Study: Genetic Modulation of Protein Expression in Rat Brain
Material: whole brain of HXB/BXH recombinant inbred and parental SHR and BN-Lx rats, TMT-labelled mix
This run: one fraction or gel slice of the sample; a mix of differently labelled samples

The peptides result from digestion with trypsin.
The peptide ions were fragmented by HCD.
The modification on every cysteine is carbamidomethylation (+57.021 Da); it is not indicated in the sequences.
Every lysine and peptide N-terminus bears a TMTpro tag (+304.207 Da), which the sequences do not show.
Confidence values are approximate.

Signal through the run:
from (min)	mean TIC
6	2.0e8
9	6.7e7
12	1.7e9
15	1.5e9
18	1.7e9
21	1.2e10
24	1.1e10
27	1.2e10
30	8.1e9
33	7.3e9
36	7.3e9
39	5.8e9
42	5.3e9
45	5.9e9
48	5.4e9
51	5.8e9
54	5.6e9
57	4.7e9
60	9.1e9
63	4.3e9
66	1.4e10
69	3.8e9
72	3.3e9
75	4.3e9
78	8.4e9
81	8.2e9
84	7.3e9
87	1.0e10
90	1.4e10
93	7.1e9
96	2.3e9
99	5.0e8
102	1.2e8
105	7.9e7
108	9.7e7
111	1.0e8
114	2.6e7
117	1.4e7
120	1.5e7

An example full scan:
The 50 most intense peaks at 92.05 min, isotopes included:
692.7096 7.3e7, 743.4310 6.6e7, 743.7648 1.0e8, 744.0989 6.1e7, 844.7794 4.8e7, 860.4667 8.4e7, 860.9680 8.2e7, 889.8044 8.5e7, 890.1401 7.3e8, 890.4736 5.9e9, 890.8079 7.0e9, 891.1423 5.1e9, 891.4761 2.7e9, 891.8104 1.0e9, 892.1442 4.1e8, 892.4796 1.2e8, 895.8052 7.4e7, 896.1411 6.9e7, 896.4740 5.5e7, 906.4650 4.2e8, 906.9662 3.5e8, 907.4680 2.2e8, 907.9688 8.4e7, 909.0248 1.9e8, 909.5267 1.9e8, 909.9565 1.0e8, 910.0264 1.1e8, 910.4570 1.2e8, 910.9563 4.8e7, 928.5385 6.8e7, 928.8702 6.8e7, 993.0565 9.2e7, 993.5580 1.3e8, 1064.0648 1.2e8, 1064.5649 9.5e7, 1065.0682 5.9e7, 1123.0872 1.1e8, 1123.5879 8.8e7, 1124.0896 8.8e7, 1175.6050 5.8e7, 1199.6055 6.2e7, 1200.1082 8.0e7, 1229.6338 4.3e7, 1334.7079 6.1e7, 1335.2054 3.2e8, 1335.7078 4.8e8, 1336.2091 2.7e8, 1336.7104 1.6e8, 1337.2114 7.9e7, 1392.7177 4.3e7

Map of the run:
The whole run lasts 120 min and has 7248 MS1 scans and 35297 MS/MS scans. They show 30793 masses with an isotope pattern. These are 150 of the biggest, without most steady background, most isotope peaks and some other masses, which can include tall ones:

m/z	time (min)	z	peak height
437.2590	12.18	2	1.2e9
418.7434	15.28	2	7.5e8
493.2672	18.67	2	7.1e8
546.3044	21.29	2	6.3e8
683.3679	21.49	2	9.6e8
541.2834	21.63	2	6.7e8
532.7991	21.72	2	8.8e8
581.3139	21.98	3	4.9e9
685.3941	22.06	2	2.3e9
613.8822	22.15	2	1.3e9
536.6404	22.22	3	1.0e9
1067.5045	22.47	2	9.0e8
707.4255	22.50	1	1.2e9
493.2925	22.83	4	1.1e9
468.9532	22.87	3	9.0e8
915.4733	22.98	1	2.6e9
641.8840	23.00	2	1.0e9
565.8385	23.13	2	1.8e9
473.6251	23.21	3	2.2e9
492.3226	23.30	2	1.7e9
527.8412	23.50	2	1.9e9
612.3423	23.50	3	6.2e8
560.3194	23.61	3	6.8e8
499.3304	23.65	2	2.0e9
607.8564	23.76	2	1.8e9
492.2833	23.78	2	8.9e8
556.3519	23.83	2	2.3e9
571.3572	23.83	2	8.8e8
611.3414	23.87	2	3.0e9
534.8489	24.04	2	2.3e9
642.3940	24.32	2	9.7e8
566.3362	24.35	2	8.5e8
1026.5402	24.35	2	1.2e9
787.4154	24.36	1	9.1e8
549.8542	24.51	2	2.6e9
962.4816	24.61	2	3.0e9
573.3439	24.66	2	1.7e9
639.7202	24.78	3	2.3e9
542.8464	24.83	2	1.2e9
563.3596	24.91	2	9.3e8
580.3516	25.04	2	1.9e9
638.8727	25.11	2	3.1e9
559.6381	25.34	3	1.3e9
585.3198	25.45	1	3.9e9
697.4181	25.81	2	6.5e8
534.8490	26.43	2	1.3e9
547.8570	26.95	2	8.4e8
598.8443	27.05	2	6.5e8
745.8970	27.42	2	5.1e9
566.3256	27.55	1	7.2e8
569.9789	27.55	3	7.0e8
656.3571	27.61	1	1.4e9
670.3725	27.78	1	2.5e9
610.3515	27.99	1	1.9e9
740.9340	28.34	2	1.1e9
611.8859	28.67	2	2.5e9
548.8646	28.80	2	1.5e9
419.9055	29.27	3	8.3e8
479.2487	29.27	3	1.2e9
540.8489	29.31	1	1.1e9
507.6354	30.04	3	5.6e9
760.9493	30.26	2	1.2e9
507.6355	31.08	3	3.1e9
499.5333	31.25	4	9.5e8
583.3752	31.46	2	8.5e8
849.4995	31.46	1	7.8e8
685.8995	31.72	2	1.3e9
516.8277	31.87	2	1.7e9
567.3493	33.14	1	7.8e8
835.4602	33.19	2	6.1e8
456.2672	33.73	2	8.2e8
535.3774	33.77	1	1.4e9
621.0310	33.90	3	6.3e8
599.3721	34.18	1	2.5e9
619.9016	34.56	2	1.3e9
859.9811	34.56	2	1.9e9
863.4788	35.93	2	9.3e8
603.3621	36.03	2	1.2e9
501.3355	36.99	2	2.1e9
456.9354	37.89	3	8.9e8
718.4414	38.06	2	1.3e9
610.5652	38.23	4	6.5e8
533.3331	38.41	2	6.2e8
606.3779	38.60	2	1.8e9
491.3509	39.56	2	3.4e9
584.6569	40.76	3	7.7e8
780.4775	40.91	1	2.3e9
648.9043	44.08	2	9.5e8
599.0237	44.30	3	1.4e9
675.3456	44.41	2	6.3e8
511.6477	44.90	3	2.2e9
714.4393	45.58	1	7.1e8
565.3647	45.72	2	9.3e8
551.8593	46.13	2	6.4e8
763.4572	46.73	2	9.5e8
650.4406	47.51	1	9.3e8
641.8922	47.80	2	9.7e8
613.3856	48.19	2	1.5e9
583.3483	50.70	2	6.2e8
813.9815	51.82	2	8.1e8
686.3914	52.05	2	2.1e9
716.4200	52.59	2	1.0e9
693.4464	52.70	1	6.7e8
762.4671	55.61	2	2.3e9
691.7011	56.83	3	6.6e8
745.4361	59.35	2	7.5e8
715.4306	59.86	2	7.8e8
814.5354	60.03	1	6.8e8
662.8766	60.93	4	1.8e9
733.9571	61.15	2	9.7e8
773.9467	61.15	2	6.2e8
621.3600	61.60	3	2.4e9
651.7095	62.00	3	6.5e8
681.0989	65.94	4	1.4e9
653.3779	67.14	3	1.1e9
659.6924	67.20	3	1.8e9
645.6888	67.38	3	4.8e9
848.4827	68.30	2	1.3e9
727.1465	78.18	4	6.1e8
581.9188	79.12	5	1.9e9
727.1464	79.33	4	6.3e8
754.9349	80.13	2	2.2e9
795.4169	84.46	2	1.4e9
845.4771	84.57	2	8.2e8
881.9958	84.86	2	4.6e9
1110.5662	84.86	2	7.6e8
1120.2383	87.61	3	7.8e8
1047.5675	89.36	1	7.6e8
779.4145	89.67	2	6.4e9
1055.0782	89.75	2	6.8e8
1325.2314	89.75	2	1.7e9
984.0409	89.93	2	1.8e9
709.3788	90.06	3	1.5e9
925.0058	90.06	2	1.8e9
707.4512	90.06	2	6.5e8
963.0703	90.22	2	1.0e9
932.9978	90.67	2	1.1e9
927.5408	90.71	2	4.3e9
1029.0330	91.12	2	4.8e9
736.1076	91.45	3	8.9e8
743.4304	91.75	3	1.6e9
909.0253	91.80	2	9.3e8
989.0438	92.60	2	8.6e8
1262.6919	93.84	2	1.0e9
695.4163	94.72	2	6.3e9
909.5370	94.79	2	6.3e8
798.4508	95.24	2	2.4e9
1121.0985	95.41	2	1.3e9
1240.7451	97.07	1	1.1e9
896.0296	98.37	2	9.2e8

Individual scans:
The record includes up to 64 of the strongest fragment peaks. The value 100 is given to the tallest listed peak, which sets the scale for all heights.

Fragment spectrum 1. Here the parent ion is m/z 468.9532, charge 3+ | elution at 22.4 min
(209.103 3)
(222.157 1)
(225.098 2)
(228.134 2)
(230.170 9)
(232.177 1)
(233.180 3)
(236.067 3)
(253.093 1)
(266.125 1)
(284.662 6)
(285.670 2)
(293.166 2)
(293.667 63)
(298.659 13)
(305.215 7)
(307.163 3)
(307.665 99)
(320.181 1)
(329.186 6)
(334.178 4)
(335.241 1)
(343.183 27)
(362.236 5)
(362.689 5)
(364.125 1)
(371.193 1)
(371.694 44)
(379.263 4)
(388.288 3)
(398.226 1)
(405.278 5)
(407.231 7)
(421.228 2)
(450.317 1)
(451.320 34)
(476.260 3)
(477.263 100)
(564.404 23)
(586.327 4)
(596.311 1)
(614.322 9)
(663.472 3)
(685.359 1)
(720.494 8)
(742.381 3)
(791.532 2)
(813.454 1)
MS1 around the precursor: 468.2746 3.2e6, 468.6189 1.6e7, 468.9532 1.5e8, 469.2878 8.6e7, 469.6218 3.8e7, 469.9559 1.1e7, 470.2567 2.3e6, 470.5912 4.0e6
Rank 1: GDHAGVLK (firm)
Peak identities:
(209.103 3) [HA internal]
(222.157 1) [n/a]
(225.098 2) [DH-28 internal]
(228.134 2) [AGV internal]
(230.170 9) [n/a]
(232.177 1) [n/a]
(233.180 3) [n/a]
(236.067 3) [n/a]
(253.093 1) [DH internal]
(266.125 1) [HAG internal]
(284.662 6) [n/a]
(285.670 2) [n/a]
(293.166 2) [n/a]
(293.667 63) [n/a]
(298.659 13) [b3-18^2+]
(305.215 7) [whole tag]
(307.163 3) [n/a]
(307.665 99) [b3^2+]
(320.181 1) [n/a]
(329.186 6) [n/a]
(334.178 4) [b4-18^2+]
(335.241 1) [n/a]
(343.183 27) [b4^2+]
(362.236 5) [b1]
(362.689 5) [b5-18^2+]
(364.125 1) [n/a]
(371.193 1) [n/a]
(371.694 44) [b5^2+]
(379.263 4) [n/a]
(388.288 3) [n/a]
(398.226 1) [n/a]
(405.278 5) [n/a]
(407.231 7) [n/a]
(421.228 2) [b6^2+]
(450.317 1) [n/a]
(451.320 34) [y1]
(476.260 3) [n/a]
(477.263 100) [b2]
(564.404 23) [y2]
(586.327 4) [a3]
(596.311 1) [b3-18]
(614.322 9) [b3]
(663.472 3) [y3]
(685.359 1) [b4]
(720.494 8) [y4]
(742.381 3) [b5]
(791.532 2) [y5]
(813.454 1) [n/a]

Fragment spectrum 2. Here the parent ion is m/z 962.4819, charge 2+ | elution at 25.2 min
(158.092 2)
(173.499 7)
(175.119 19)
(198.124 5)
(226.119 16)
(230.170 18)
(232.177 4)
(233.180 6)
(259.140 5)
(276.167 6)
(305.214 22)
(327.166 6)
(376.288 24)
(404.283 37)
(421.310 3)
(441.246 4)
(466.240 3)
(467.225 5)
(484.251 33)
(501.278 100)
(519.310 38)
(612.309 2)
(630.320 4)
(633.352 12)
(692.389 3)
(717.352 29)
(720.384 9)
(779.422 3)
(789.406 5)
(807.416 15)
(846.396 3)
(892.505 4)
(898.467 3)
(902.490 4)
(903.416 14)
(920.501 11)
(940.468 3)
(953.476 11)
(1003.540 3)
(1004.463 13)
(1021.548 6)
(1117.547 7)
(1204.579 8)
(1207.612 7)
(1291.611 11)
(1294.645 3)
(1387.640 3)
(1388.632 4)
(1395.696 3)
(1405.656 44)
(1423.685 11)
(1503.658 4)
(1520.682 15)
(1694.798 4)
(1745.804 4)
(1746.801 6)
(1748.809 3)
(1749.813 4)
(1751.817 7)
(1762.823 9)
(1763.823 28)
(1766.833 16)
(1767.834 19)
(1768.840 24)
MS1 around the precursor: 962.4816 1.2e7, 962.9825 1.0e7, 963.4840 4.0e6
Rank 1: VDNSSLTGESEPQTR (firm)
Peak identities:
(158.092 2) [y1-17]
(173.499 7) [n/a]
(175.119 19) [y1]
(198.124 5) [PQ-28 internal]
(226.119 16) [PQ internal]
(230.170 18) [n/a]
(232.177 4) [n/a]
(233.180 6) [n/a]
(259.140 5) [y2-17]
(276.167 6) [y2]
(305.214 22) [whole tag]
(327.166 6) [PQT internal]
(376.288 24) [a1]
(404.283 37) [b1]
(421.310 3) [n/a]
(441.246 4) [n/a]
(466.240 3) [n/a]
(467.225 5) [n/a]
(484.251 33) [y4-17]
(501.278 100) [y4]
(519.310 38) [b2]
(612.309 2) [y5-18]
(630.320 4) [y5]
(633.352 12) [b3]
(692.389 3) [a4]
(717.352 29) [y6]
(720.384 9) [b4]
(779.422 3) [a5]
(789.406 5) [b5-18]
(807.416 15) [b5]
(846.396 3) [y7]
(892.505 4) [a6]
(898.467 3) [n/a]
(902.490 4) [b6-18]
(903.416 14) [y8]
(920.501 11) [b6]
(940.468 3) [n/a]
(953.476 11) [p-18^2+]
(1003.540 3) [b7-18]
(1004.463 13) [y9]
(1021.548 6) [b7]
(1117.547 7) [y10]
(1204.579 8) [y11]
(1207.612 7) [b9]
(1291.611 11) [y12]
(1294.645 3) [b10]
(1387.640 3) [y13-18]
(1388.632 4) [y13-17]
(1395.696 3) [a11]
(1405.656 44) [y13]
(1423.685 11) [b11]
(1503.658 4) [y14-17]
(1520.682 15) [y14]
(1694.798 4) [n/a]
(1745.804 4) [n/a]
(1746.801 6) [n/a]
(1748.809 3) [n/a]
(1749.813 4) [n/a]
(1751.817 7) [n/a]
(1762.823 9) [n/a]
(1763.823 28) [n/a]
(1766.833 16) [n/a]
(1767.834 19) [n/a]
(1768.840 24) [n/a]

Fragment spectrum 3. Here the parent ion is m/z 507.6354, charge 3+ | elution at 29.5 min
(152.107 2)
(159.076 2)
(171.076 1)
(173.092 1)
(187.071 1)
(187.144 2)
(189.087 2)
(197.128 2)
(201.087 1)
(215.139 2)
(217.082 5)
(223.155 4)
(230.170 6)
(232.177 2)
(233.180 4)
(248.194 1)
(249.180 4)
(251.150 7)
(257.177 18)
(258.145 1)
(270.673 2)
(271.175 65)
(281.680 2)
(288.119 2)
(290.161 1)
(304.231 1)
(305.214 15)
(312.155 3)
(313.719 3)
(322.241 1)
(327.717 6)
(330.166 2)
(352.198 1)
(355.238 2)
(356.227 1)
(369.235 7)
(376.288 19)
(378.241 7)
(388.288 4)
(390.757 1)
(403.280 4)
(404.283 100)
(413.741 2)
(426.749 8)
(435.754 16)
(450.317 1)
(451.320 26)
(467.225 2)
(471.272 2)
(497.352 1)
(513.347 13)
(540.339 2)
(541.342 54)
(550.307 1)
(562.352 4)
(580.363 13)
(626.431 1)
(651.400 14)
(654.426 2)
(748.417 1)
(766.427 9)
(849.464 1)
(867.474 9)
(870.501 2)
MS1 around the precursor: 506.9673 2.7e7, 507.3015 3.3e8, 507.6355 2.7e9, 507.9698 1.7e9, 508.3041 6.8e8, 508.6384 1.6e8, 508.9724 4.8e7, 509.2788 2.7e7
Rank 1: VHLTDAEK (firm)
Peak identities:
(152.107 2) [n/a]
(159.076 2) [DA-28 internal]
(171.076 1) [n/a]
(173.092 1) [AE-28 internal]
(187.071 1) [DA internal]
(187.144 2) [LT-28 internal]
(189.087 2) [TD-28 internal]
(197.128 2) [LT-18 internal]
(201.087 1) [AE internal]
(215.139 2) [LT internal]
(217.082 5) [TD internal]
(223.155 4) [HL-28 internal]
(230.170 6) [n/a]
(232.177 2) [n/a]
(233.180 4) [n/a]
(248.194 1) [n/a]
(249.180 4) [n/a]
(251.150 7) [HL internal]
(257.177 18) [n/a]
(258.145 1) [n/a]
(270.673 2) [n/a]
(271.175 65) [b2^2+]
(281.680 2) [y2-18^2+]
(288.119 2) [TDA internal]
(290.161 1) [n/a]
(304.231 1) [n/a]
(305.214 15) [whole tag]
(312.155 3) [LTD-18 internal]
(313.719 3) [n/a]
(322.241 1) [n/a]
(327.717 6) [b3^2+]
(330.166 2) [LTD internal]
(352.198 1) [HLT internal]
(355.238 2) [n/a]
(356.227 1) [n/a]
(369.235 7) [b4-18^2+]
(376.288 19) [a1]
(378.241 7) [b4^2+]
(388.288 4) [n/a]
(390.757 1) [n/a]
(403.280 4) [n/a]
(404.283 100) [b1]
(413.741 2) [n/a]
(426.749 8) [b5-18^2+]
(435.754 16) [b5^2+]
(450.317 1) [n/a]
(451.320 26) [y1]
(467.225 2) [HLTD internal]
(471.272 2) [b6^2+]
(497.352 1) [n/a]
(513.347 13) [a2]
(540.339 2) [n/a]
(541.342 54) [b2]
(550.307 1) [y7-18^2+]
(562.352 4) [y2-18]
(580.363 13) [y2]
(626.431 1) [a3]
(651.400 14) [y3]
(654.426 2) [b3]
(748.417 1) [y4-18]
(766.427 9) [y4]
(849.464 1) [y5-18]
(867.474 9) [y5]
(870.501 2) [b5]

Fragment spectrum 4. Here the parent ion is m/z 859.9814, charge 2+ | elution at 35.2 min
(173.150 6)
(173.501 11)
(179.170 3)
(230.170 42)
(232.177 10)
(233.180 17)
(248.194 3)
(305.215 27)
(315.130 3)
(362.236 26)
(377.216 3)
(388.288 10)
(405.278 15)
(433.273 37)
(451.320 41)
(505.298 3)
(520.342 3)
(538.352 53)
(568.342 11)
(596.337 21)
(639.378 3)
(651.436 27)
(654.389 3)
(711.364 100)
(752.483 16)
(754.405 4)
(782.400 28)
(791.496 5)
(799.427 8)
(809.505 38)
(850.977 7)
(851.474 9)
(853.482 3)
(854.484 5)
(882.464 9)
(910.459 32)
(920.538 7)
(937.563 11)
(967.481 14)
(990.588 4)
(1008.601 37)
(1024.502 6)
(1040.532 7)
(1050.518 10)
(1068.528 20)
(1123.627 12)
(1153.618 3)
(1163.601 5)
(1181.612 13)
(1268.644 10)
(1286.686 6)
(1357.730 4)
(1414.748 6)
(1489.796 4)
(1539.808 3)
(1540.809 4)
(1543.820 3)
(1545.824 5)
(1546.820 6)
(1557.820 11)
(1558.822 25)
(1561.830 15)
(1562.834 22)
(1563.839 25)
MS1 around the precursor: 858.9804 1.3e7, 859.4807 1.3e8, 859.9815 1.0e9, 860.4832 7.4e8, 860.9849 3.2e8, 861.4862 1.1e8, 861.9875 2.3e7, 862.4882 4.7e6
Rank 1: GAYDAQGTLSK (firm)
Peak identities:
(173.150 6) [n/a]
(173.501 11) [n/a]
(179.170 3) [n/a]
(230.170 42) [n/a]
(232.177 10) [n/a]
(233.180 17) [n/a]
(248.194 3) [n/a]
(305.215 27) [whole tag]
(315.130 3) [DAQ internal]
(362.236 26) [b1]
(377.216 3) [n/a]
(388.288 10) [n/a]
(405.278 15) [a2]
(433.273 37) [b2]
(451.320 41) [y1]
(505.298 3) [n/a]
(520.342 3) [y2-18]
(538.352 53) [y2]
(568.342 11) [a3]
(596.337 21) [b3]
(639.378 3) [n/a]
(651.436 27) [y3]
(654.389 3) [n/a]
(711.364 100) [b4]
(752.483 16) [y4]
(754.405 4) [a5]
(782.400 28) [b5]
(791.496 5) [y5-18]
(799.427 8) [n/a]
(809.505 38) [y5]
(850.977 7) [p-18^2+]
(851.474 9) [p-17^2+]
(853.482 3) [n/a]
(854.484 5) [n/a]
(882.464 9) [a6]
(910.459 32) [b6]
(920.538 7) [y6-17]
(937.563 11) [y6]
(967.481 14) [b7]
(990.588 4) [y7-18]
(1008.601 37) [y7]
(1024.502 6) [n/a]
(1040.532 7) [a8]
(1050.518 10) [b8-18]
(1068.528 20) [b8]
(1123.627 12) [y8]
(1153.618 3) [a9]
(1163.601 5) [b9-18]
(1181.612 13) [b9]
(1268.644 10) [b10]
(1286.686 6) [y9]
(1357.730 4) [y10]
(1414.748 6) [n/a]
(1489.796 4) [n/a]
(1539.808 3) [n/a]
(1540.809 4) [n/a]
(1543.820 3) [n/a]
(1545.824 5) [n/a]
(1546.820 6) [n/a]
(1557.820 11) [n/a]
(1558.822 25) [n/a]
(1561.830 15) [n/a]
(1562.834 22) [n/a]
(1563.839 25) [n/a]

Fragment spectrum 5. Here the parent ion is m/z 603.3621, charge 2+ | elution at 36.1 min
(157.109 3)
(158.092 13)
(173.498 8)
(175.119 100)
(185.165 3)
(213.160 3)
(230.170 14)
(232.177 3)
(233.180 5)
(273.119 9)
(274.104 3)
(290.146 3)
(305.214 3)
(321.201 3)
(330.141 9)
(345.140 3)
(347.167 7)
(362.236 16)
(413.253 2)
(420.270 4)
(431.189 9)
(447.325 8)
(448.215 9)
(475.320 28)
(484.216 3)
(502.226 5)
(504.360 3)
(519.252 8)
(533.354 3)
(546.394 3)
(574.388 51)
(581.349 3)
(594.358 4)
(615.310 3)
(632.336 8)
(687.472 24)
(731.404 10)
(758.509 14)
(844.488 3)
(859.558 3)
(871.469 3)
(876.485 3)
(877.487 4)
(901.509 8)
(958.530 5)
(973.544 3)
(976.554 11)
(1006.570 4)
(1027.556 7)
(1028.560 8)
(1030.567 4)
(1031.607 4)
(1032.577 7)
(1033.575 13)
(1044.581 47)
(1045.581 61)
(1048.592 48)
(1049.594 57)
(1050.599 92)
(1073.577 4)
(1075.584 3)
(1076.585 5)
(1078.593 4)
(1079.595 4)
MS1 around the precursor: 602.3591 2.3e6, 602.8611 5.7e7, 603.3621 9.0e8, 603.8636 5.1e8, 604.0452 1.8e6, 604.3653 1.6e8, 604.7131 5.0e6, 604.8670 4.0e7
Rank 1: GIVIATGDR (firm)
Peak identities:
(157.109 3) [y1-18]
(158.092 13) [y1-17]
(173.498 8) [n/a]
(175.119 100) [y1]
(185.165 3) [IV-28 internal]
(213.160 3) [IV internal]
(230.170 14) [n/a]
(232.177 3) [n/a]
(233.180 5) [n/a]
(273.119 9) [y2-17]
(274.104 3) [TGD internal]
(290.146 3) [y2]
(305.214 3) [whole tag]
(321.201 3) [n/a]
(330.141 9) [y3-17]
(345.140 3) [ATGD internal]
(347.167 7) [y3]
(362.236 16) [b1]
(413.253 2) [n/a]
(420.270 4) [n/a]
(431.189 9) [y4-17]
(447.325 8) [a2]
(448.215 9) [y4]
(475.320 28) [b2]
(484.216 3) [n/a]
(502.226 5) [y5-17]
(504.360 3) [n/a]
(519.252 8) [y5]
(533.354 3) [n/a]
(546.394 3) [a3]
(574.388 51) [b3]
(581.349 3) [n/a]
(594.358 4) [p-18^2+]
(615.310 3) [y6-17]
(632.336 8) [y6]
(687.472 24) [b4]
(731.404 10) [y7]
(758.509 14) [b5]
(844.488 3) [y8]
(859.558 3) [b6]
(871.469 3) [n/a]
(876.485 3) [n/a]
(877.487 4) [n/a]
(901.509 8) [n/a]
(958.530 5) [n/a]
(973.544 3) [n/a]
(976.554 11) [n/a]
(1006.570 4) [n/a]
(1027.556 7) [n/a]
(1028.560 8) [n/a]
(1030.567 4) [n/a]
(1031.607 4) [b8]
(1032.577 7) [n/a]
(1033.575 13) [n/a]
(1044.581 47) [n/a]
(1045.581 61) [n/a]
(1048.592 48) [n/a]
(1049.594 57) [n/a]
(1050.599 92) [n/a]
(1073.577 4) [n/a]
(1075.584 3) [n/a]
(1076.585 5) [n/a]
(1078.593 4) [n/a]
(1079.595 4) [n/a]

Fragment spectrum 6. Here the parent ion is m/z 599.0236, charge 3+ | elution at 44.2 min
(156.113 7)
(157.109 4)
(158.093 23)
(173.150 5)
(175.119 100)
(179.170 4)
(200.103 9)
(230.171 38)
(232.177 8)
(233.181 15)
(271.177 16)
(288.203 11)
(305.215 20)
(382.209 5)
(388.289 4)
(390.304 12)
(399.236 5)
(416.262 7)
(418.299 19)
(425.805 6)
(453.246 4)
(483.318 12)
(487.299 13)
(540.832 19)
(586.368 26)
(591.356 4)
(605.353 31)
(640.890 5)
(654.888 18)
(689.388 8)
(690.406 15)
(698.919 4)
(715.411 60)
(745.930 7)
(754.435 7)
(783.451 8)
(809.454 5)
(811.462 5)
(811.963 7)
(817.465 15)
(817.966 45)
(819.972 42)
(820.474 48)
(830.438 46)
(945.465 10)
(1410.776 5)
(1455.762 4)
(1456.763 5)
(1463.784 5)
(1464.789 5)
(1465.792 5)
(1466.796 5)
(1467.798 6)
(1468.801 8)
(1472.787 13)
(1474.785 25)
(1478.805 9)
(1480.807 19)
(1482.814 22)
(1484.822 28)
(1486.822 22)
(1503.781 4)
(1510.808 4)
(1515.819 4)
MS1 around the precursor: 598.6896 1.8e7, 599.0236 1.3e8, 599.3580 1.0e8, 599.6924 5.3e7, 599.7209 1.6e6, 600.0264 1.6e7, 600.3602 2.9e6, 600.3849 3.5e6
Rank 1: LKDDEVAQLR (firm)
Peak identities:
(156.113 7) [n/a]
(157.109 4) [y1-18]
(158.093 23) [y1-17]
(173.150 5) [n/a]
(175.119 100) [y1]
(179.170 4) [n/a]
(200.103 9) [AQ internal]
(230.171 38) [n/a]
(232.177 8) [n/a]
(233.181 15) [n/a]
(271.177 16) [y2-17]
(288.203 11) [y2]
(305.215 20) [whole tag]
(382.209 5) [n/a]
(388.289 4) [n/a]
(390.304 12) [a1]
(399.236 5) [y3-17]
(416.262 7) [y3]
(418.299 19) [b1]
(425.805 6) [b2^2+]
(453.246 4) [n/a]
(483.318 12) [b3^2+]
(487.299 13) [y4]
(540.832 19) [b4^2+]
(586.368 26) [y5]
(591.356 4) [n/a]
(605.353 31) [b5^2+]
(640.890 5) [n/a]
(654.888 18) [b6^2+]
(689.388 8) [y9^2+]
(690.406 15) [b7^2+]
(698.919 4) [n/a]
(715.411 60) [y6]
(745.930 7) [n/a]
(754.435 7) [b8^2+]
(783.451 8) [n/a]
(809.454 5) [n/a]
(811.462 5) [n/a]
(811.963 7) [n/a]
(817.465 15) [n/a]
(817.966 45) [n/a]
(819.972 42) [n/a]
(820.474 48) [n/a]
(830.438 46) [y7]
(945.465 10) [y8]
(1410.776 5) [n/a]
(1455.762 4) [n/a]
(1456.763 5) [n/a]
(1463.784 5) [n/a]
(1464.789 5) [n/a]
(1465.792 5) [n/a]
(1466.796 5) [n/a]
(1467.798 6) [n/a]
(1468.801 8) [n/a]
(1472.787 13) [n/a]
(1474.785 25) [n/a]
(1478.805 9) [n/a]
(1480.807 19) [n/a]
(1482.814 22) [n/a]
(1484.822 28) [n/a]
(1486.822 22) [n/a]
(1503.781 4) [n/a]
(1510.808 4) [n/a]
(1515.819 4) [n/a]

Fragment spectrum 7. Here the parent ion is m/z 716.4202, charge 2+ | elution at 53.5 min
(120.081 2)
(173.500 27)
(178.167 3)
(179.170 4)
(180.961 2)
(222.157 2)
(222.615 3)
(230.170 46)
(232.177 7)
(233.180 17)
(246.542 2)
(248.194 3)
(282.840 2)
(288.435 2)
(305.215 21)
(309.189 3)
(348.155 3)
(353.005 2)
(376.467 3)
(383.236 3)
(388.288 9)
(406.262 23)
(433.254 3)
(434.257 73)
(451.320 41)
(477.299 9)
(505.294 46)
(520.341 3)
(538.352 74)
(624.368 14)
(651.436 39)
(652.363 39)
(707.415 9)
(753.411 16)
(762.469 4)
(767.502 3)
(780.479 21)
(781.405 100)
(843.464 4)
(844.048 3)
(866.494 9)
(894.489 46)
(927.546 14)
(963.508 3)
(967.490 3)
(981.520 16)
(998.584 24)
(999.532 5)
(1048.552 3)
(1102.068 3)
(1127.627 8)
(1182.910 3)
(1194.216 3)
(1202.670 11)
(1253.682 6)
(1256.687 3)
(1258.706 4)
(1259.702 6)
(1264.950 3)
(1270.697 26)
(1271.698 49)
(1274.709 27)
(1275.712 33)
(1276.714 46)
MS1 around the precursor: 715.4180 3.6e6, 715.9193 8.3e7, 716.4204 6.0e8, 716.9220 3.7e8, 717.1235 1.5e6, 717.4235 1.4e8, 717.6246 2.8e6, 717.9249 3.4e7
Rank 1: EAFEISK (firm)
Peak identities:
(120.081 2) [imm. F]
(173.500 27) [n/a]
(178.167 3) [n/a]
(179.170 4) [n/a]
(180.961 2) [n/a]
(222.157 2) [n/a]
(222.615 3) [n/a]
(230.170 46) [n/a]
(232.177 7) [n/a]
(233.180 17) [n/a]
(246.542 2) [n/a]
(248.194 3) [n/a]
(282.840 2) [n/a]
(288.435 2) [n/a]
(305.215 21) [whole tag]
(309.189 3) [n/a]
(348.155 3) [AFE internal]
(353.005 2) [n/a]
(376.467 3) [n/a]
(383.236 3) [n/a]
(388.288 9) [n/a]
(406.262 23) [a1]
(433.254 3) [n/a]
(434.257 73) [b1]
(451.320 41) [y1]
(477.299 9) [a2]
(505.294 46) [b2]
(520.341 3) [y2-18]
(538.352 74) [y2]
(624.368 14) [a3]
(651.436 39) [y3]
(652.363 39) [b3]
(707.415 9) [p-18^2+]
(753.411 16) [a4]
(762.469 4) [y4-18]
(767.502 3) [n/a]
(780.479 21) [y4]
(781.405 100) [b4]
(843.464 4) [n/a]
(844.048 3) [n/a]
(866.494 9) [a5]
(894.489 46) [b5]
(927.546 14) [y5]
(963.508 3) [b6-18]
(967.490 3) [n/a]
(981.520 16) [b6]
(998.584 24) [y6]
(999.532 5) [n/a]
(1048.552 3) [n/a]
(1102.068 3) [n/a]
(1127.627 8) [n/a]
(1182.910 3) [n/a]
(1194.216 3) [n/a]
(1202.670 11) [n/a]
(1253.682 6) [n/a]
(1256.687 3) [n/a]
(1258.706 4) [n/a]
(1259.702 6) [n/a]
(1264.950 3) [n/a]
(1270.697 26) [n/a]
(1271.698 49) [n/a]
(1274.709 27) [n/a]
(1275.712 33) [n/a]
(1276.714 46) [n/a]

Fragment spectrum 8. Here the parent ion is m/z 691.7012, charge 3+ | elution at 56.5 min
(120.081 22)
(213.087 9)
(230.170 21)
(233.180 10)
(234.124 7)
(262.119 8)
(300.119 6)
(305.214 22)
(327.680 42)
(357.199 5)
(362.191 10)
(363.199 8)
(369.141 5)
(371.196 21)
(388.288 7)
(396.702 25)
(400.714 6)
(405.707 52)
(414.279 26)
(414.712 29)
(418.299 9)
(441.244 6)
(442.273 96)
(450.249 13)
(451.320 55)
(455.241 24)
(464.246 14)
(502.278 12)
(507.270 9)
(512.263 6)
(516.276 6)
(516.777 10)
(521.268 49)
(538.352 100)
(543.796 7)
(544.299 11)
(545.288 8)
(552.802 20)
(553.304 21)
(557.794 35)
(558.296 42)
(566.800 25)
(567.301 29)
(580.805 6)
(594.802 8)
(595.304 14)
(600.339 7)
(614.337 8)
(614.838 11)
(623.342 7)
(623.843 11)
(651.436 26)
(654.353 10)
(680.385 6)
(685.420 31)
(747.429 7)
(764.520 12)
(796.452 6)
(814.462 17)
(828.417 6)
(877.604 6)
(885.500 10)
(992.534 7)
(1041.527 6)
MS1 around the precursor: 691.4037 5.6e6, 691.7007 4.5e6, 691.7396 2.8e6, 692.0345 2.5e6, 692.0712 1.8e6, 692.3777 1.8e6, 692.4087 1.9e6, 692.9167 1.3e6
Rank 1: HPDSSVNFAEFSK (firm)
Peak identities:
(120.081 22) [imm. F]
(213.087 9) [PD internal]
(230.170 21) [n/a]
(233.180 10) [n/a]
(234.124 7) [NF-28 internal]
(262.119 8) [NF internal]
(300.119 6) [PDS internal]
(305.214 22) [whole tag]
(327.680 42) [b3^2+]
(357.199 5) [n/a]
(362.191 10) [b4-18^2+]
(363.199 8) [n/a]
(369.141 5) [n/a]
(371.196 21) [b4^2+]
(388.288 7) [n/a]
(396.702 25) [n/a]
(400.714 6) [n/a]
(405.707 52) [b5-18^2+]
(414.279 26) [a1]
(414.712 29) [b5^2+]
(418.299 9) [n/a]
(441.244 6) [n/a]
(442.273 96) [b1]
(450.249 13) [n/a]
(451.320 55) [y1]
(455.241 24) [b6-18^2+]
(464.246 14) [b6^2+]
(502.278 12) [n/a]
(507.270 9) [n/a]
(512.263 6) [b7-18^2+]
(516.276 6) [n/a]
(516.777 10) [n/a]
(521.268 49) [b7^2+]
(538.352 100) [y2]
(543.796 7) [n/a]
(544.299 11) [n/a]
(545.288 8) [n/a]
(552.802 20) [n/a]
(553.304 21) [n/a]
(557.794 35) [n/a]
(558.296 42) [n/a]
(566.800 25) [n/a]
(567.301 29) [n/a]
(580.805 6) [n/a]
(594.802 8) [b8^2+]
(595.304 14) [n/a]
(600.339 7) [n/a]
(614.337 8) [y8-18^2+]
(614.838 11) [y8-18^2+ 13C]
(623.342 7) [y8^2+]
(623.843 11) [y8^2+ 13C]
(651.436 26) [n/a]
(654.353 10) [b3]
(680.385 6) [n/a]
(685.420 31) [y3]
(747.429 7) [n/a]
(764.520 12) [n/a]
(796.452 6) [y4-18]
(814.462 17) [y4]
(828.417 6) [b5]
(877.604 6) [n/a]
(885.500 10) [y5]
(992.534 7) [n/a]
(1041.527 6) [b7]

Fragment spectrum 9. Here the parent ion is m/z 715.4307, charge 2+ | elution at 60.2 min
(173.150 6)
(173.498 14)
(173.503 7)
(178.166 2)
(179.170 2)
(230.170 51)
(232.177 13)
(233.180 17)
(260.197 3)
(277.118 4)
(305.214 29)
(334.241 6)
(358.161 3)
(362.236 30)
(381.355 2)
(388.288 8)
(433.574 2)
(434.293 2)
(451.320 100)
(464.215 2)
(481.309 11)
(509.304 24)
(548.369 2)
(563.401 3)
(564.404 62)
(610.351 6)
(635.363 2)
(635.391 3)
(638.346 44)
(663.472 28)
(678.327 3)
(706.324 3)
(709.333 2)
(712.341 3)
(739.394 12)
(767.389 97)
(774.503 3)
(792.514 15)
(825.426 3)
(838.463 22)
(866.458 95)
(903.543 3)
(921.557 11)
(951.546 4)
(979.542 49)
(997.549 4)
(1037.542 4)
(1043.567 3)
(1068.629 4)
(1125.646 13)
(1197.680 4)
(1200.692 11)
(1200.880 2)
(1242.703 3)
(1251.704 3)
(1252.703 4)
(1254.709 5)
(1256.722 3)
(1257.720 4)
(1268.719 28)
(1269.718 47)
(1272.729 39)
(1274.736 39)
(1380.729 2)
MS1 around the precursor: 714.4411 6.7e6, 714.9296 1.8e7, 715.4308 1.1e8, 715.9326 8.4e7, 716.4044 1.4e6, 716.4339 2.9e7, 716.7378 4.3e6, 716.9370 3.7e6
Rank 1: GFEEVIK (firm)
Peak identities:
(173.150 6) [n/a]
(173.498 14) [n/a]
(173.503 7) [n/a]
(178.166 2) [n/a]
(179.170 2) [n/a]
(230.170 51) [n/a]
(232.177 13) [n/a]
(233.180 17) [n/a]
(260.197 3) [n/a]
(277.118 4) [FE internal]
(305.214 29) [whole tag]
(334.241 6) [a1]
(358.161 3) [EEV internal]
(362.236 30) [b1]
(381.355 2) [n/a]
(388.288 8) [n/a]
(433.574 2) [n/a]
(434.293 2) [y1-17]
(451.320 100) [y1]
(464.215 2) [n/a]
(481.309 11) [a2]
(509.304 24) [b2]
(548.369 2) [n/a]
(563.401 3) [n/a]
(564.404 62) [y2]
(610.351 6) [a3]
(635.363 2) [n/a]
(635.391 3) [n/a]
(638.346 44) [b3]
(663.472 28) [y3]
(678.327 3) [n/a]
(706.324 3) [n/a]
(709.333 2) [n/a]
(712.341 3) [n/a]
(739.394 12) [a4]
(767.389 97) [b4]
(774.503 3) [y4-18]
(792.514 15) [y4]
(825.426 3) [n/a]
(838.463 22) [a5]
(866.458 95) [b5]
(903.543 3) [y5-18]
(921.557 11) [y5]
(951.546 4) [a6]
(979.542 49) [b6]
(997.549 4) [n/a]
(1037.542 4) [n/a]
(1043.567 3) [n/a]
(1068.629 4) [y6]
(1125.646 13) [n/a]
(1197.680 4) [n/a]
(1200.692 11) [n/a]
(1200.880 2) [n/a]
(1242.703 3) [n/a]
(1251.704 3) [n/a]
(1252.703 4) [n/a]
(1254.709 5) [n/a]
(1256.722 3) [n/a]
(1257.720 4) [n/a]
(1268.719 28) [n/a]
(1269.718 47) [n/a]
(1272.729 39) [n/a]
(1274.736 39) [n/a]
(1380.729 2) [n/a]

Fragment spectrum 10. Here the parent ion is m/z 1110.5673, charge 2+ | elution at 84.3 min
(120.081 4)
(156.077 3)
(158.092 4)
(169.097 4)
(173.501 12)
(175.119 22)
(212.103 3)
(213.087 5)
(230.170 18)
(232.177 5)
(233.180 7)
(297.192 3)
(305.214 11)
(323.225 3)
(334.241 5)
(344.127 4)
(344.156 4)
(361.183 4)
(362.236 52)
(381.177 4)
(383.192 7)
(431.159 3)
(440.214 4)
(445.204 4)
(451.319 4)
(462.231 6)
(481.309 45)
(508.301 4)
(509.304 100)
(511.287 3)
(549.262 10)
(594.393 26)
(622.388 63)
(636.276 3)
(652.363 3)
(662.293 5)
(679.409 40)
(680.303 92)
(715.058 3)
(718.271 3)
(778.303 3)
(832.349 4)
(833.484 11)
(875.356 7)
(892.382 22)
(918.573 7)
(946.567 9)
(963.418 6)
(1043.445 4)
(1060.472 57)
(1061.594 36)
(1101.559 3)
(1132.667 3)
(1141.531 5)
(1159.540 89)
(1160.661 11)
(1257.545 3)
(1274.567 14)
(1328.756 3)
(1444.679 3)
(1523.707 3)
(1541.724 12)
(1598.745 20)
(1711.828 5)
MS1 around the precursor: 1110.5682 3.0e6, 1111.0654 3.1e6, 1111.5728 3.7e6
Rank 1: GFIGPGIDVPAPDMSTGER (firm)
Peak identities:
(120.081 4) [imm. F]
(156.077 3) [n/a]
(158.092 4) [y1-17]
(169.097 4) [PA internal]
(173.501 12) [n/a]
(175.119 22) [y1]
(212.103 3) [GPG internal]
(213.087 5) [PD internal]
(230.170 18) [n/a]
(232.177 5) [n/a]
(233.180 7) [n/a]
(297.192 3) [n/a]
(305.214 11) [whole tag]
(323.225 3) [n/a]
(334.241 5) [a1]
(344.127 4) [PDM internal]
(344.156 4) [y3-17]
(361.183 4) [y3]
(362.236 52) [b1]
(381.177 4) [PAPD internal]
(383.192 7) [PGID internal]
(431.159 3) [PDMS internal]
(440.214 4) [n/a]
(445.204 4) [y4-17]
(451.319 4) [n/a]
(462.231 6) [y4]
(481.309 45) [a2]
(508.301 4) [n/a]
(509.304 100) [b2]
(511.287 3) [n/a]
(549.262 10) [y5]
(594.393 26) [a3]
(622.388 63) [b3]
(636.276 3) [n/a]
(652.363 3) [n/a]
(662.293 5) [y6-18]
(679.409 40) [b4]
(680.303 92) [y6]
(715.058 3) [n/a]
(718.271 3) [n/a]
(778.303 3) [y7-17]
(832.349 4) [n/a]
(833.484 11) [b6]
(875.356 7) [y8-17]
(892.382 22) [y8]
(918.573 7) [a7]
(946.567 9) [b7]
(963.418 6) [y9]
(1043.445 4) [y10-17]
(1060.472 57) [y10]
(1061.594 36) [b8]
(1101.559 3) [p-18^2+]
(1132.667 3) [a9]
(1141.531 5) [y11-18]
(1159.540 89) [y11]
(1160.661 11) [b9]
(1257.545 3) [y12-17]
(1274.567 14) [y12]
(1328.756 3) [b11]
(1444.679 3) [y14]
(1523.707 3) [y15-18]
(1541.724 12) [y15]
(1598.745 20) [y16]
(1711.828 5) [y17]

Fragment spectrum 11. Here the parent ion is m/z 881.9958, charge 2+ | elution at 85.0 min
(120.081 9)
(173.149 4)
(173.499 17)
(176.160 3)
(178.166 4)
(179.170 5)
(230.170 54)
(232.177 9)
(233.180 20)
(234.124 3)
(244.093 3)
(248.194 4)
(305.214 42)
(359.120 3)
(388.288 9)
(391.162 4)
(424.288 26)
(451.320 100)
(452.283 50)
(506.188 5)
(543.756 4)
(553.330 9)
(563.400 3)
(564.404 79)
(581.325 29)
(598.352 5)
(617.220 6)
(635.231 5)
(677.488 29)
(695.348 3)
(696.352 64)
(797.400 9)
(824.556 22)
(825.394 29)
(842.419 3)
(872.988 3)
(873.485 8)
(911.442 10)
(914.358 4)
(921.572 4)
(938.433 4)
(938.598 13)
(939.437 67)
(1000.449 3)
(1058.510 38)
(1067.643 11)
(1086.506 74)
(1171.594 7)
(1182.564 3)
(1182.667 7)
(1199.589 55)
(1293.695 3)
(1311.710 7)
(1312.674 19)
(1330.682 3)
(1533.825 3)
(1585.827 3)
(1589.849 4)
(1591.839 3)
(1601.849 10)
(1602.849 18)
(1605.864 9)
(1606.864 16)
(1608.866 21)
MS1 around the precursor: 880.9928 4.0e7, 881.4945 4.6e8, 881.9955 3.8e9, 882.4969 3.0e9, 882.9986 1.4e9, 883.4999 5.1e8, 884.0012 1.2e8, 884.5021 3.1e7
Rank 1: FEDENFILK (firm)
Peak identities:
(120.081 9) [imm. F]
(173.149 4) [n/a]
(173.499 17) [n/a]
(176.160 3) [n/a]
(178.166 4) [n/a]
(179.170 5) [n/a]
(230.170 54) [n/a]
(232.177 9) [n/a]
(233.180 20) [n/a]
(234.124 3) [n/a]
(244.093 3) [EN internal]
(248.194 4) [n/a]
(305.214 42) [whole tag]
(359.120 3) [DEN internal]
(388.288 9) [n/a]
(391.162 4) [ENF internal]
(424.288 26) [a1]
(451.320 100) [y1]
(452.283 50) [b1]
(506.188 5) [DENF internal]
(543.756 4) [n/a]
(553.330 9) [a2]
(563.400 3) [n/a]
(564.404 79) [y2]
(581.325 29) [b2]
(598.352 5) [n/a]
(617.220 6) [n/a]
(635.231 5) [n/a]
(677.488 29) [y3]
(695.348 3) [n/a]
(696.352 64) [b3]
(797.400 9) [a4]
(824.556 22) [y4]
(825.394 29) [b4]
(842.419 3) [n/a]
(872.988 3) [p-18^2+]
(873.485 8) [p-17^2+]
(911.442 10) [a5]
(914.358 4) [n/a]
(921.572 4) [y5-17]
(938.433 4) [n/a]
(938.598 13) [y5]
(939.437 67) [b5]
(1000.449 3) [n/a]
(1058.510 38) [a6]
(1067.643 11) [y6]
(1086.506 74) [b6]
(1171.594 7) [a7]
(1182.564 3) [b7-17]
(1182.667 7) [y7]
(1199.589 55) [b7]
(1293.695 3) [y8-18]
(1311.710 7) [y8]
(1312.674 19) [b8]
(1330.682 3) [n/a]
(1533.825 3) [n/a]
(1585.827 3) [n/a]
(1589.849 4) [n/a]
(1591.839 3) [n/a]
(1601.849 10) [n/a]
(1602.849 18) [n/a]
(1605.864 9) [n/a]
(1606.864 16) [n/a]
(1608.866 21) [n/a]

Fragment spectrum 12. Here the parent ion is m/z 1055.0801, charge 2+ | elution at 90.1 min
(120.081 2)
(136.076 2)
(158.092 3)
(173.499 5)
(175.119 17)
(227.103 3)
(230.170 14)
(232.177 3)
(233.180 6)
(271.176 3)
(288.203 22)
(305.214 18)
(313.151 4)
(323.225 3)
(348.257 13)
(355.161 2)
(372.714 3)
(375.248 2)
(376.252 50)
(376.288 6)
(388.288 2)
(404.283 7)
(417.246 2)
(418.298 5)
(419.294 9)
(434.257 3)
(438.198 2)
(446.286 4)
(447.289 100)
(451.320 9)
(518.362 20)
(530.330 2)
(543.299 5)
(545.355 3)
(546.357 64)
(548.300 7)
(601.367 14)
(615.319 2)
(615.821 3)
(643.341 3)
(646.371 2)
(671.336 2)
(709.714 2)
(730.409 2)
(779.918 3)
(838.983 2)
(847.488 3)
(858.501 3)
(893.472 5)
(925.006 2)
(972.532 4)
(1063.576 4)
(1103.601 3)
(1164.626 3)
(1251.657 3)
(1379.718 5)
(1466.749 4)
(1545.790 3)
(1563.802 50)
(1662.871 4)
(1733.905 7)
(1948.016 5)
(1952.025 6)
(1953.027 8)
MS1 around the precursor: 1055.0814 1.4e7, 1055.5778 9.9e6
Rank 1: AAVPSGASTGIYEALELR (firm)
Peak identities:
(120.081 2) [n/a]
(136.076 2) [imm. Y]
(158.092 3) [y1-17]
(173.499 5) [n/a]
(175.119 17) [y1]
(227.103 3) [n/a]
(230.170 14) [n/a]
(232.177 3) [n/a]
(233.180 6) [n/a]
(271.176 3) [y2-17]
(288.203 22) [y2]
(305.214 18) [whole tag]
(313.151 4) [PSGA internal]
(323.225 3) [n/a]
(348.257 13) [a1]
(355.161 2) [n/a]
(372.714 3) [n/a]
(375.248 2) [n/a]
(376.252 50) [b1]
(376.288 6) [n/a]
(388.288 2) [n/a]
(404.283 7) [n/a]
(417.246 2) [y3]
(418.298 5) [n/a]
(419.294 9) [a2]
(434.257 3) [n/a]
(438.198 2) [n/a]
(446.286 4) [n/a]
(447.289 100) [b2]
(451.320 9) [n/a]
(518.362 20) [a3]
(530.330 2) [y4]
(543.299 5) [n/a]
(545.355 3) [n/a]
(546.357 64) [b3]
(548.300 7) [n/a]
(601.367 14) [y5]
(615.319 2) [n/a]
(615.821 3) [n/a]
(643.341 3) [n/a]
(646.371 2) [n/a]
(671.336 2) [n/a]
(709.714 2) [n/a]
(730.409 2) [y6]
(779.918 3) [n/a]
(838.983 2) [n/a]
(847.488 3) [n/a]
(858.501 3) [b7]
(893.472 5) [y7]
(925.006 2) [n/a]
(972.532 4) [n/a]
(1063.576 4) [y9]
(1103.601 3) [b10]
(1164.626 3) [y10]
(1251.657 3) [y11]
(1379.718 5) [y13]
(1466.749 4) [y14]
(1545.790 3) [y15-18]
(1563.802 50) [y15]
(1662.871 4) [y16]
(1733.905 7) [y17]
(1948.016 5) [n/a]
(1952.025 6) [n/a]
(1953.027 8) [n/a]

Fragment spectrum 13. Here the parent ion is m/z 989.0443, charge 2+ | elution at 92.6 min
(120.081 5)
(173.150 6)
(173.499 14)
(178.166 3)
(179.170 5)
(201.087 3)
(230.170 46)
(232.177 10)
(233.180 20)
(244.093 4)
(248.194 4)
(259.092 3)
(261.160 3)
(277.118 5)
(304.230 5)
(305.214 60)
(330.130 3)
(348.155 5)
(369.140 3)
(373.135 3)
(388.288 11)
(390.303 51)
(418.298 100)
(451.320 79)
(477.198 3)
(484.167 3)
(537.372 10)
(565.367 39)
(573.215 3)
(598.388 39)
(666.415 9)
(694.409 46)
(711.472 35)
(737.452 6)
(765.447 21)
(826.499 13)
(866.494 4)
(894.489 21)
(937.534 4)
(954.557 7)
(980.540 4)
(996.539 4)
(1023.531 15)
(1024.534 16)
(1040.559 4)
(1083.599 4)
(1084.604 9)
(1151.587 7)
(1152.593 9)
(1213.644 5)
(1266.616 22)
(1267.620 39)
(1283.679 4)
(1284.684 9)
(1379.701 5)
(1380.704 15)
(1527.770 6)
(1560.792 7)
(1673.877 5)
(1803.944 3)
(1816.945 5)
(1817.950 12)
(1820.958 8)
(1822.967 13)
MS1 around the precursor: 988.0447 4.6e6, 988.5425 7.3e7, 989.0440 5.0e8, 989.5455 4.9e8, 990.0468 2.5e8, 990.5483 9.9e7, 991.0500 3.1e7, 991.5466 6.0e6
Rank 1: LFEAEEQDLFK (firm)
Peak identities:
(120.081 5) [imm. F]
(173.150 6) [n/a]
(173.499 14) [n/a]
(178.166 3) [n/a]
(179.170 5) [n/a]
(201.087 3) [EA internal]
(230.170 46) [n/a]
(232.177 10) [n/a]
(233.180 20) [n/a]
(244.093 4) [QD internal]
(248.194 4) [n/a]
(259.092 3) [EE internal]
(261.160 3) [LF internal]
(277.118 5) [FE internal]
(304.230 5) [n/a]
(305.214 60) [whole tag]
(330.130 3) [EAE internal]
(348.155 5) [FEA internal]
(369.140 3) [n/a]
(373.135 3) [EQD internal]
(388.288 11) [n/a]
(390.303 51) [a1]
(418.298 100) [b1]
(451.320 79) [y1]
(477.198 3) [FEAE internal]
(484.167 3) [n/a]
(537.372 10) [a2]
(565.367 39) [b2]
(573.215 3) [n/a]
(598.388 39) [y2]
(666.415 9) [a3]
(694.409 46) [b3]
(711.472 35) [y3]
(737.452 6) [a4]
(765.447 21) [b4]
(826.499 13) [y4]
(866.494 4) [a5]
(894.489 21) [b5]
(937.534 4) [y5-17]
(954.557 7) [y5]
(980.540 4) [p-17^2+]
(996.539 4) [n/a]
(1023.531 15) [b6]
(1024.534 16) [b6 13C]
(1040.559 4) [n/a]
(1083.599 4) [y6]
(1084.604 9) [n/a]
(1151.587 7) [b7]
(1152.593 9) [b7 13C]
(1213.644 5) [n/a]
(1266.616 22) [b8]
(1267.620 39) [n/a]
(1283.679 4) [y8]
(1284.684 9) [n/a]
(1379.701 5) [b9]
(1380.704 15) [n/a]
(1527.770 6) [n/a]
(1560.792 7) [n/a]
(1673.877 5) [n/a]
(1803.944 3) [n/a]
(1816.945 5) [n/a]
(1817.950 12) [n/a]
(1820.958 8) [n/a]
(1822.967 13) [n/a]

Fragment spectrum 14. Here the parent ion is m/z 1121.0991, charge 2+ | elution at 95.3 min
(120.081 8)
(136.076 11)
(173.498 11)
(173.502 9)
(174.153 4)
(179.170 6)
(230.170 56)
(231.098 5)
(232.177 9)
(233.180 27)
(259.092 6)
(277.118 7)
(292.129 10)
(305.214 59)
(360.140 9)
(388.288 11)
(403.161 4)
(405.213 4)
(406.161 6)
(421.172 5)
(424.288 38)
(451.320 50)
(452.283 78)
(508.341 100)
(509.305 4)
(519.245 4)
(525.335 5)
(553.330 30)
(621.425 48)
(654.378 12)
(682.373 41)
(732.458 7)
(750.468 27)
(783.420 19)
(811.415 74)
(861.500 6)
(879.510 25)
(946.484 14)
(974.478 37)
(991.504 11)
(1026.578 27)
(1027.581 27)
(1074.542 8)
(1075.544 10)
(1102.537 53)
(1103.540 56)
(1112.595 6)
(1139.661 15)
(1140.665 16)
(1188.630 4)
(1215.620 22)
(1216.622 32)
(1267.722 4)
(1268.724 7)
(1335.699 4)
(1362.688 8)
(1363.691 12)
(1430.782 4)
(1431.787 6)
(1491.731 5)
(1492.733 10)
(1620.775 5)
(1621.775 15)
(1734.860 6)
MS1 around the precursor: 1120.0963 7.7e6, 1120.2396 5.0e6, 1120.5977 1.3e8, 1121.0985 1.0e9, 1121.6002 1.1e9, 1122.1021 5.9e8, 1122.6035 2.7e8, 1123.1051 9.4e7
Rank 1: FTEEYQLFEELGK (firm)
Peak identities:
(120.081 8) [imm. F]
(136.076 11) [imm. Y]
(173.498 11) [n/a]
(173.502 9) [n/a]
(174.153 4) [n/a]
(179.170 6) [n/a]
(230.170 56) [n/a]
(231.098 5) [TE internal]
(232.177 9) [n/a]
(233.180 27) [n/a]
(259.092 6) [EE internal]
(277.118 7) [FE internal]
(292.129 10) [YQ internal]
(305.214 59) [whole tag]
(360.140 9) [TEE internal]
(388.288 11) [n/a]
(403.161 4) [EYQ-18 internal]
(405.213 4) [YQL internal]
(406.161 6) [FEE internal]
(421.172 5) [EYQ internal]
(424.288 38) [a1]
(451.320 50) [y1]
(452.283 78) [b1]
(508.341 100) [y2]
(509.305 4) [n/a]
(519.245 4) [LFEE internal]
(525.335 5) [a2]
(553.330 30) [b2]
(621.425 48) [y3]
(654.378 12) [a3]
(682.373 41) [b3]
(732.458 7) [y4-18]
(750.468 27) [y4]
(783.420 19) [a4]
(811.415 74) [b4]
(861.500 6) [y5-18]
(879.510 25) [y5]
(946.484 14) [a5]
(974.478 37) [b5]
(991.504 11) [n/a]
(1026.578 27) [y6]
(1027.581 27) [y6 13C]
(1074.542 8) [a6]
(1075.544 10) [a6 13C]
(1102.537 53) [b6]
(1103.540 56) [b6 13C]
(1112.595 6) [p-17^2+]
(1139.661 15) [y7]
(1140.665 16) [y7 13C]
(1188.630 4) [n/a]
(1215.620 22) [b7]
(1216.622 32) [b7 13C]
(1267.722 4) [y8]
(1268.724 7) [n/a]
(1335.699 4) [n/a]
(1362.688 8) [b8]
(1363.691 12) [b8 13C]
(1430.782 4) [y9]
(1431.787 6) [y9 13C]
(1491.731 5) [b9]
(1492.733 10) [n/a]
(1620.775 5) [b10]
(1621.775 15) [n/a]
(1734.860 6) [n/a]

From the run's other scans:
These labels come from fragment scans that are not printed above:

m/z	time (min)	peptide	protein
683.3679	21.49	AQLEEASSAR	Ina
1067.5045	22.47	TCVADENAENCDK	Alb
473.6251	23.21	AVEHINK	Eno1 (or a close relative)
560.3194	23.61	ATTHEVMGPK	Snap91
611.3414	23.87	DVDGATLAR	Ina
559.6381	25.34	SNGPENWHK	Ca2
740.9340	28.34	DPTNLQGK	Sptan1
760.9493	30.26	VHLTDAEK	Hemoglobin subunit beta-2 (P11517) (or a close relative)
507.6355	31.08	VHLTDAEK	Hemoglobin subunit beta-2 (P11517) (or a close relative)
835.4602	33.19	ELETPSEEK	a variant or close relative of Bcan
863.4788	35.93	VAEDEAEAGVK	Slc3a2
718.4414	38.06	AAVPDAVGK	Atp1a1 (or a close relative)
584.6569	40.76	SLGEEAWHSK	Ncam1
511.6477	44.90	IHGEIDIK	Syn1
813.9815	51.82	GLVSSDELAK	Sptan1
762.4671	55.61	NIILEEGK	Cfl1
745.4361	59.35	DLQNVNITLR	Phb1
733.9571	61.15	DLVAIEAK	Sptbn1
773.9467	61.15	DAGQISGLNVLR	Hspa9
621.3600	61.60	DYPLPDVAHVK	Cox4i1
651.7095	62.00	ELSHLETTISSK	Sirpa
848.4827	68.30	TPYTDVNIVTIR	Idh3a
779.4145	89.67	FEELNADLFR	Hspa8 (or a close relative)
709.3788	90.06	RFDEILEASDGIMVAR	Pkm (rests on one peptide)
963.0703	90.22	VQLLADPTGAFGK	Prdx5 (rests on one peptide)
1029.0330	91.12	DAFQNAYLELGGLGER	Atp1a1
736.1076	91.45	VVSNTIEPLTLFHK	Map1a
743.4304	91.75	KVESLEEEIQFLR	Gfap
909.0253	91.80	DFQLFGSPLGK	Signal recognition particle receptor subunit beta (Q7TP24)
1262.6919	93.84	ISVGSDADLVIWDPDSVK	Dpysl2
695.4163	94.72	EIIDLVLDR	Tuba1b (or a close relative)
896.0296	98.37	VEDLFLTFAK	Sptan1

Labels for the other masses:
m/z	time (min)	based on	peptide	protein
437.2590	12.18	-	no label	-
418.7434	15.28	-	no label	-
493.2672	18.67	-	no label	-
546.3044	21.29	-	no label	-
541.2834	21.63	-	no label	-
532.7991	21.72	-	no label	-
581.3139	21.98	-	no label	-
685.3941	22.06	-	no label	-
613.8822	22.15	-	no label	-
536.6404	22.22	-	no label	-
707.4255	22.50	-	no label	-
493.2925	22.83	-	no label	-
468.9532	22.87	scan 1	GDHAGVLK	Fscn1
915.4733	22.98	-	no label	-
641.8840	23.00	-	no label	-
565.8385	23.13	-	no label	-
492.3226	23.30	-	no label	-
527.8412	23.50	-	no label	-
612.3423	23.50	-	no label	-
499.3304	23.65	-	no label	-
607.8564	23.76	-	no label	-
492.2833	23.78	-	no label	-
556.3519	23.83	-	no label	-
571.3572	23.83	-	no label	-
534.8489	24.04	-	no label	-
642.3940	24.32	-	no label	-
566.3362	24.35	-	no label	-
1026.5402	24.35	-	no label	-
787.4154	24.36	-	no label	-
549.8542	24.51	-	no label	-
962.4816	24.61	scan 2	VDNSSLTGESEPQTR	Atp1a1 (or a close relative)
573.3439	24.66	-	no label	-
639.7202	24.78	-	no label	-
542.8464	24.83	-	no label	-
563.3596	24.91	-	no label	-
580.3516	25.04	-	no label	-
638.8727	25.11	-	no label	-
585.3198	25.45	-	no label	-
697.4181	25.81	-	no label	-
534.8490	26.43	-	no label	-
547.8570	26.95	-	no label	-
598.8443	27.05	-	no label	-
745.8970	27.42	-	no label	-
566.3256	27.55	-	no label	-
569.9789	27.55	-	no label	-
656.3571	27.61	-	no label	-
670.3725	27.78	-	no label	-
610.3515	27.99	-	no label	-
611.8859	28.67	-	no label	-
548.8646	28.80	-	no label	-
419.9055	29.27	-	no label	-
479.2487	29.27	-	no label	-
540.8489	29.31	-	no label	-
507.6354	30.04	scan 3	VHLTDAEK	Hemoglobin subunit beta-2 (P11517) (or a close relative)
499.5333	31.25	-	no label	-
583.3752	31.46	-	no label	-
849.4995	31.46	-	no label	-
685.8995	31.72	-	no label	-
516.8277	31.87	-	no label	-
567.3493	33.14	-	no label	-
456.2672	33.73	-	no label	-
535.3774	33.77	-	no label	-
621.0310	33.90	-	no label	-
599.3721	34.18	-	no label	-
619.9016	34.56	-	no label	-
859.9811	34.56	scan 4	GAYDAQGTLSK	Mbp
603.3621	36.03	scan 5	GIVIATGDR	Atp1a2
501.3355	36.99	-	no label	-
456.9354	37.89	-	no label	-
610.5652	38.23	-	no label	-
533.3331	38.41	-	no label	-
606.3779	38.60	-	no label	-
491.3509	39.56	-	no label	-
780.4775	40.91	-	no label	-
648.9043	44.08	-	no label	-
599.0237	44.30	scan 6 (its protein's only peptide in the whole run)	LKDDEVAQLR	Ldhb (rests on one peptide)
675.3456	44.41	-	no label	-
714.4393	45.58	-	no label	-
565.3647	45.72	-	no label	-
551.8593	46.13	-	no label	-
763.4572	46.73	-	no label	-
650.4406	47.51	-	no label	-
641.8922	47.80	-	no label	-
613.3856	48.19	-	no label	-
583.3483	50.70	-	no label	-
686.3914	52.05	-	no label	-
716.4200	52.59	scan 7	EAFEISK	Ywhah (or a close relative)
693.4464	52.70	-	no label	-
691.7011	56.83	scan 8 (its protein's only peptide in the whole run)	HPDSSVNFAEFSK	Hmgb2 (rests on one peptide)
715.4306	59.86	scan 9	GFEEVIK	Tomm70
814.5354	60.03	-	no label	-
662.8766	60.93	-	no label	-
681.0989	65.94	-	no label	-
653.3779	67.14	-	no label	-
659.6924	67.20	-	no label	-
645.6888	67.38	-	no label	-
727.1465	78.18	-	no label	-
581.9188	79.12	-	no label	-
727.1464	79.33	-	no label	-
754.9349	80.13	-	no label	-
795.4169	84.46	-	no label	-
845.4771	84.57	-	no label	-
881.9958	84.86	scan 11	FEDENFILK	Ppia
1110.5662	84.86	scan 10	GFIGPGIDVPAPDMSTGER	Glud1
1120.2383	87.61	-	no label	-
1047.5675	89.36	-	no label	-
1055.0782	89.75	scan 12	AAVPSGASTGIYEALELR	Eno1 (or a close relative)
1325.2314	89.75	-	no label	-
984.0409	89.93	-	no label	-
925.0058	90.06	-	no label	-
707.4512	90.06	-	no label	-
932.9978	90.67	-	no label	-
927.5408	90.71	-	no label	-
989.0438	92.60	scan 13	LFEAEEQDLFK	Ehd1 (or a close relative)
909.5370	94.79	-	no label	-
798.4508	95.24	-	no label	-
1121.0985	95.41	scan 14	FTEEYQLFEELGK	Camk2a
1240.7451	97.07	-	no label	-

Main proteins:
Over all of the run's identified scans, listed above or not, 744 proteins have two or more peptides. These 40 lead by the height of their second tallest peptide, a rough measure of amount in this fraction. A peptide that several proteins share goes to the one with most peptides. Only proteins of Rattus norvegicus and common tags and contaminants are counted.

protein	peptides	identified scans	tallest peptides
Sodium/potassium-transporting ATPase subunit alpha-1 (Atp1a1, P06685)	12	81	4.8e9 3.3e9 3.0e9
Dihydropyrimidinase-related protein 2 (Dpysl2, P47942)	6	57	2.7e9 1.0e9 2.4e7
Alpha-internexin (Ina, P23565)	8	26	3.0e9 9.6e8 3.6e8
Spectrin alpha chain, non-erythrocytic 1 (Sptan1, P16086)	16	64	1.1e9 9.2e8 8.1e8
Alpha-enolase (Eno1, P04764)	5	17	2.2e9 6.8e8 3.0e8
Carbonic anhydrase 2 (Ca2, P27139)	2	10	1.3e9 5.7e8
Glial fibrillary acidic protein (Gfap, P47819)	5	18	1.6e9 4.6e8 2.1e8
Guanine deaminase (Gda, Q9WTT6)	4	9	5.0e8 4.5e8 2.6e7
Ankyrin 2 (Ank2, A0A0G2KAS9)	10	18	4.3e8 4.3e8 6.0e7
Cytoplasmic dynein 1 heavy chain 1 (Dync1h1, P38650)	12	19	4.5e8 4.2e8 3.1e8
Prelamin-A/C (Lmna, P48679)	5	12	3.6e8 3.2e8 2.2e7
Microtubule-associated protein 1A (Map1a, P34926)	10	44	8.9e8 3.1e8 1.4e8
Clathrin heavy chain 1 (Cltc, P11442)	8	22	5.7e8 3.0e8 1.2e8
Clathrin coat assembly protein AP180 (Snap91, Q05140)	5	16	6.8e8 2.6e8 7.7e7
Programmed cell death 6-interacting protein (Pdcd6ip, Q9QZA2)	4	8	3.8e8 2.6e8 3.1e7
Hexokinase-1 (Hk1, P05708)	8	29	2.9e8 2.3e8 2.1e8
Fructose-bisphosphate aldolase A (Aldoa, P05065)	4	33	4.9e8 2.1e8 8.5e7
Sarcoplasmic/endoplasmic reticulum calcium ATPase 2 (Atp2a2, P11507)	5	25	5.7e8 2.1e8 1.6e8
Ubiquitin-like modifier-activating enzyme 1 (Uba1, Q5U300)	6	16	5.2e8 2.1e8 1.6e8
Amino acid transporter heavy chain SLC3A2 (Slc3a2, Q794F9)	2	4	9.3e8 1.9e8
Inositol 1,4,5-trisphosphate-gated calcium channel ITPR1 (Itpr1, P29994)	7	23	2.1e8 1.8e8 1.7e8
Large ribosomal subunit protein uL2 (Rpl8, P62919)	2	6	2.1e8 1.8e8
Myristoylated alanine-rich C-kinase substrate (Marcks, P30009)	2	12	2.3e8 1.7e8
Ras-related protein Rab-1A (Rab1A, Q6NYB7)	3	8	3.9e8 1.7e8 1.1e7
Neuromodulin (Gap43, P07936)	4	7	5.0e8 1.7e8 1.4e8
Heterogeneous nuclear ribonucleoprotein A3 (Hnrnpa3, Q6URK4)	4	18	2.9e8 1.6e8 1.5e8
Heat shock protein HSP 90-beta (Hsp90ab1, P34058)	7	15	2.9e8 1.6e8 5.2e7
Cofilin-1 (Cfl1, P45592)	2	14	2.3e9 1.6e8
Catenin alpha-2 (Ctnna2, A0ABK0LFY4)	4	10	3.0e8 1.6e8 5.4e7
Cullin-associated NEDD8-dissociated protein 1 (Cand1, P97536)	3	9	2.5e8 1.6e8 1.1e8
Peptidyl-prolyl cis-trans isomerase A (Ppia, P10111)	3	31	4.6e9 1.5e8 0
Myelin basic protein (Mbp, P02688)	4	26	1.9e9 1.5e8 3.3e7
Microtubule-associated protein 6 (Map6, Q63560)	9	25	4.3e8 1.5e8 9.8e7
Glutamate receptor 2 (Gria2, P19491)	4	15	1.8e8 1.5e8 1.2e7
Tubulin alpha-1B chain (Tuba1b, Q6P9V9) (or a close relative)	8	207	6.3e9 1.4e8 1.2e8
14-3-3 protein eta (Ywhah, P68511)	4	18	1.0e9 1.4e8 1.2e8
Calcium/calmodulin-dependent protein kinase type II subunit alpha (Camk2a, P11275)	2	12	1.3e9 1.4e8
Tropomyosin alpha-4 chain (Tpm4, P09495)	2	4	5.3e8 1.4e8
Neural cell adhesion molecule 1 (Ncam1, P13596)	6	25	7.7e8 1.3e8 3.5e7
ADP/ATP translocase 1 (Slc25a4, Q05962)	3	11	3.0e8 1.3e8 1.2e8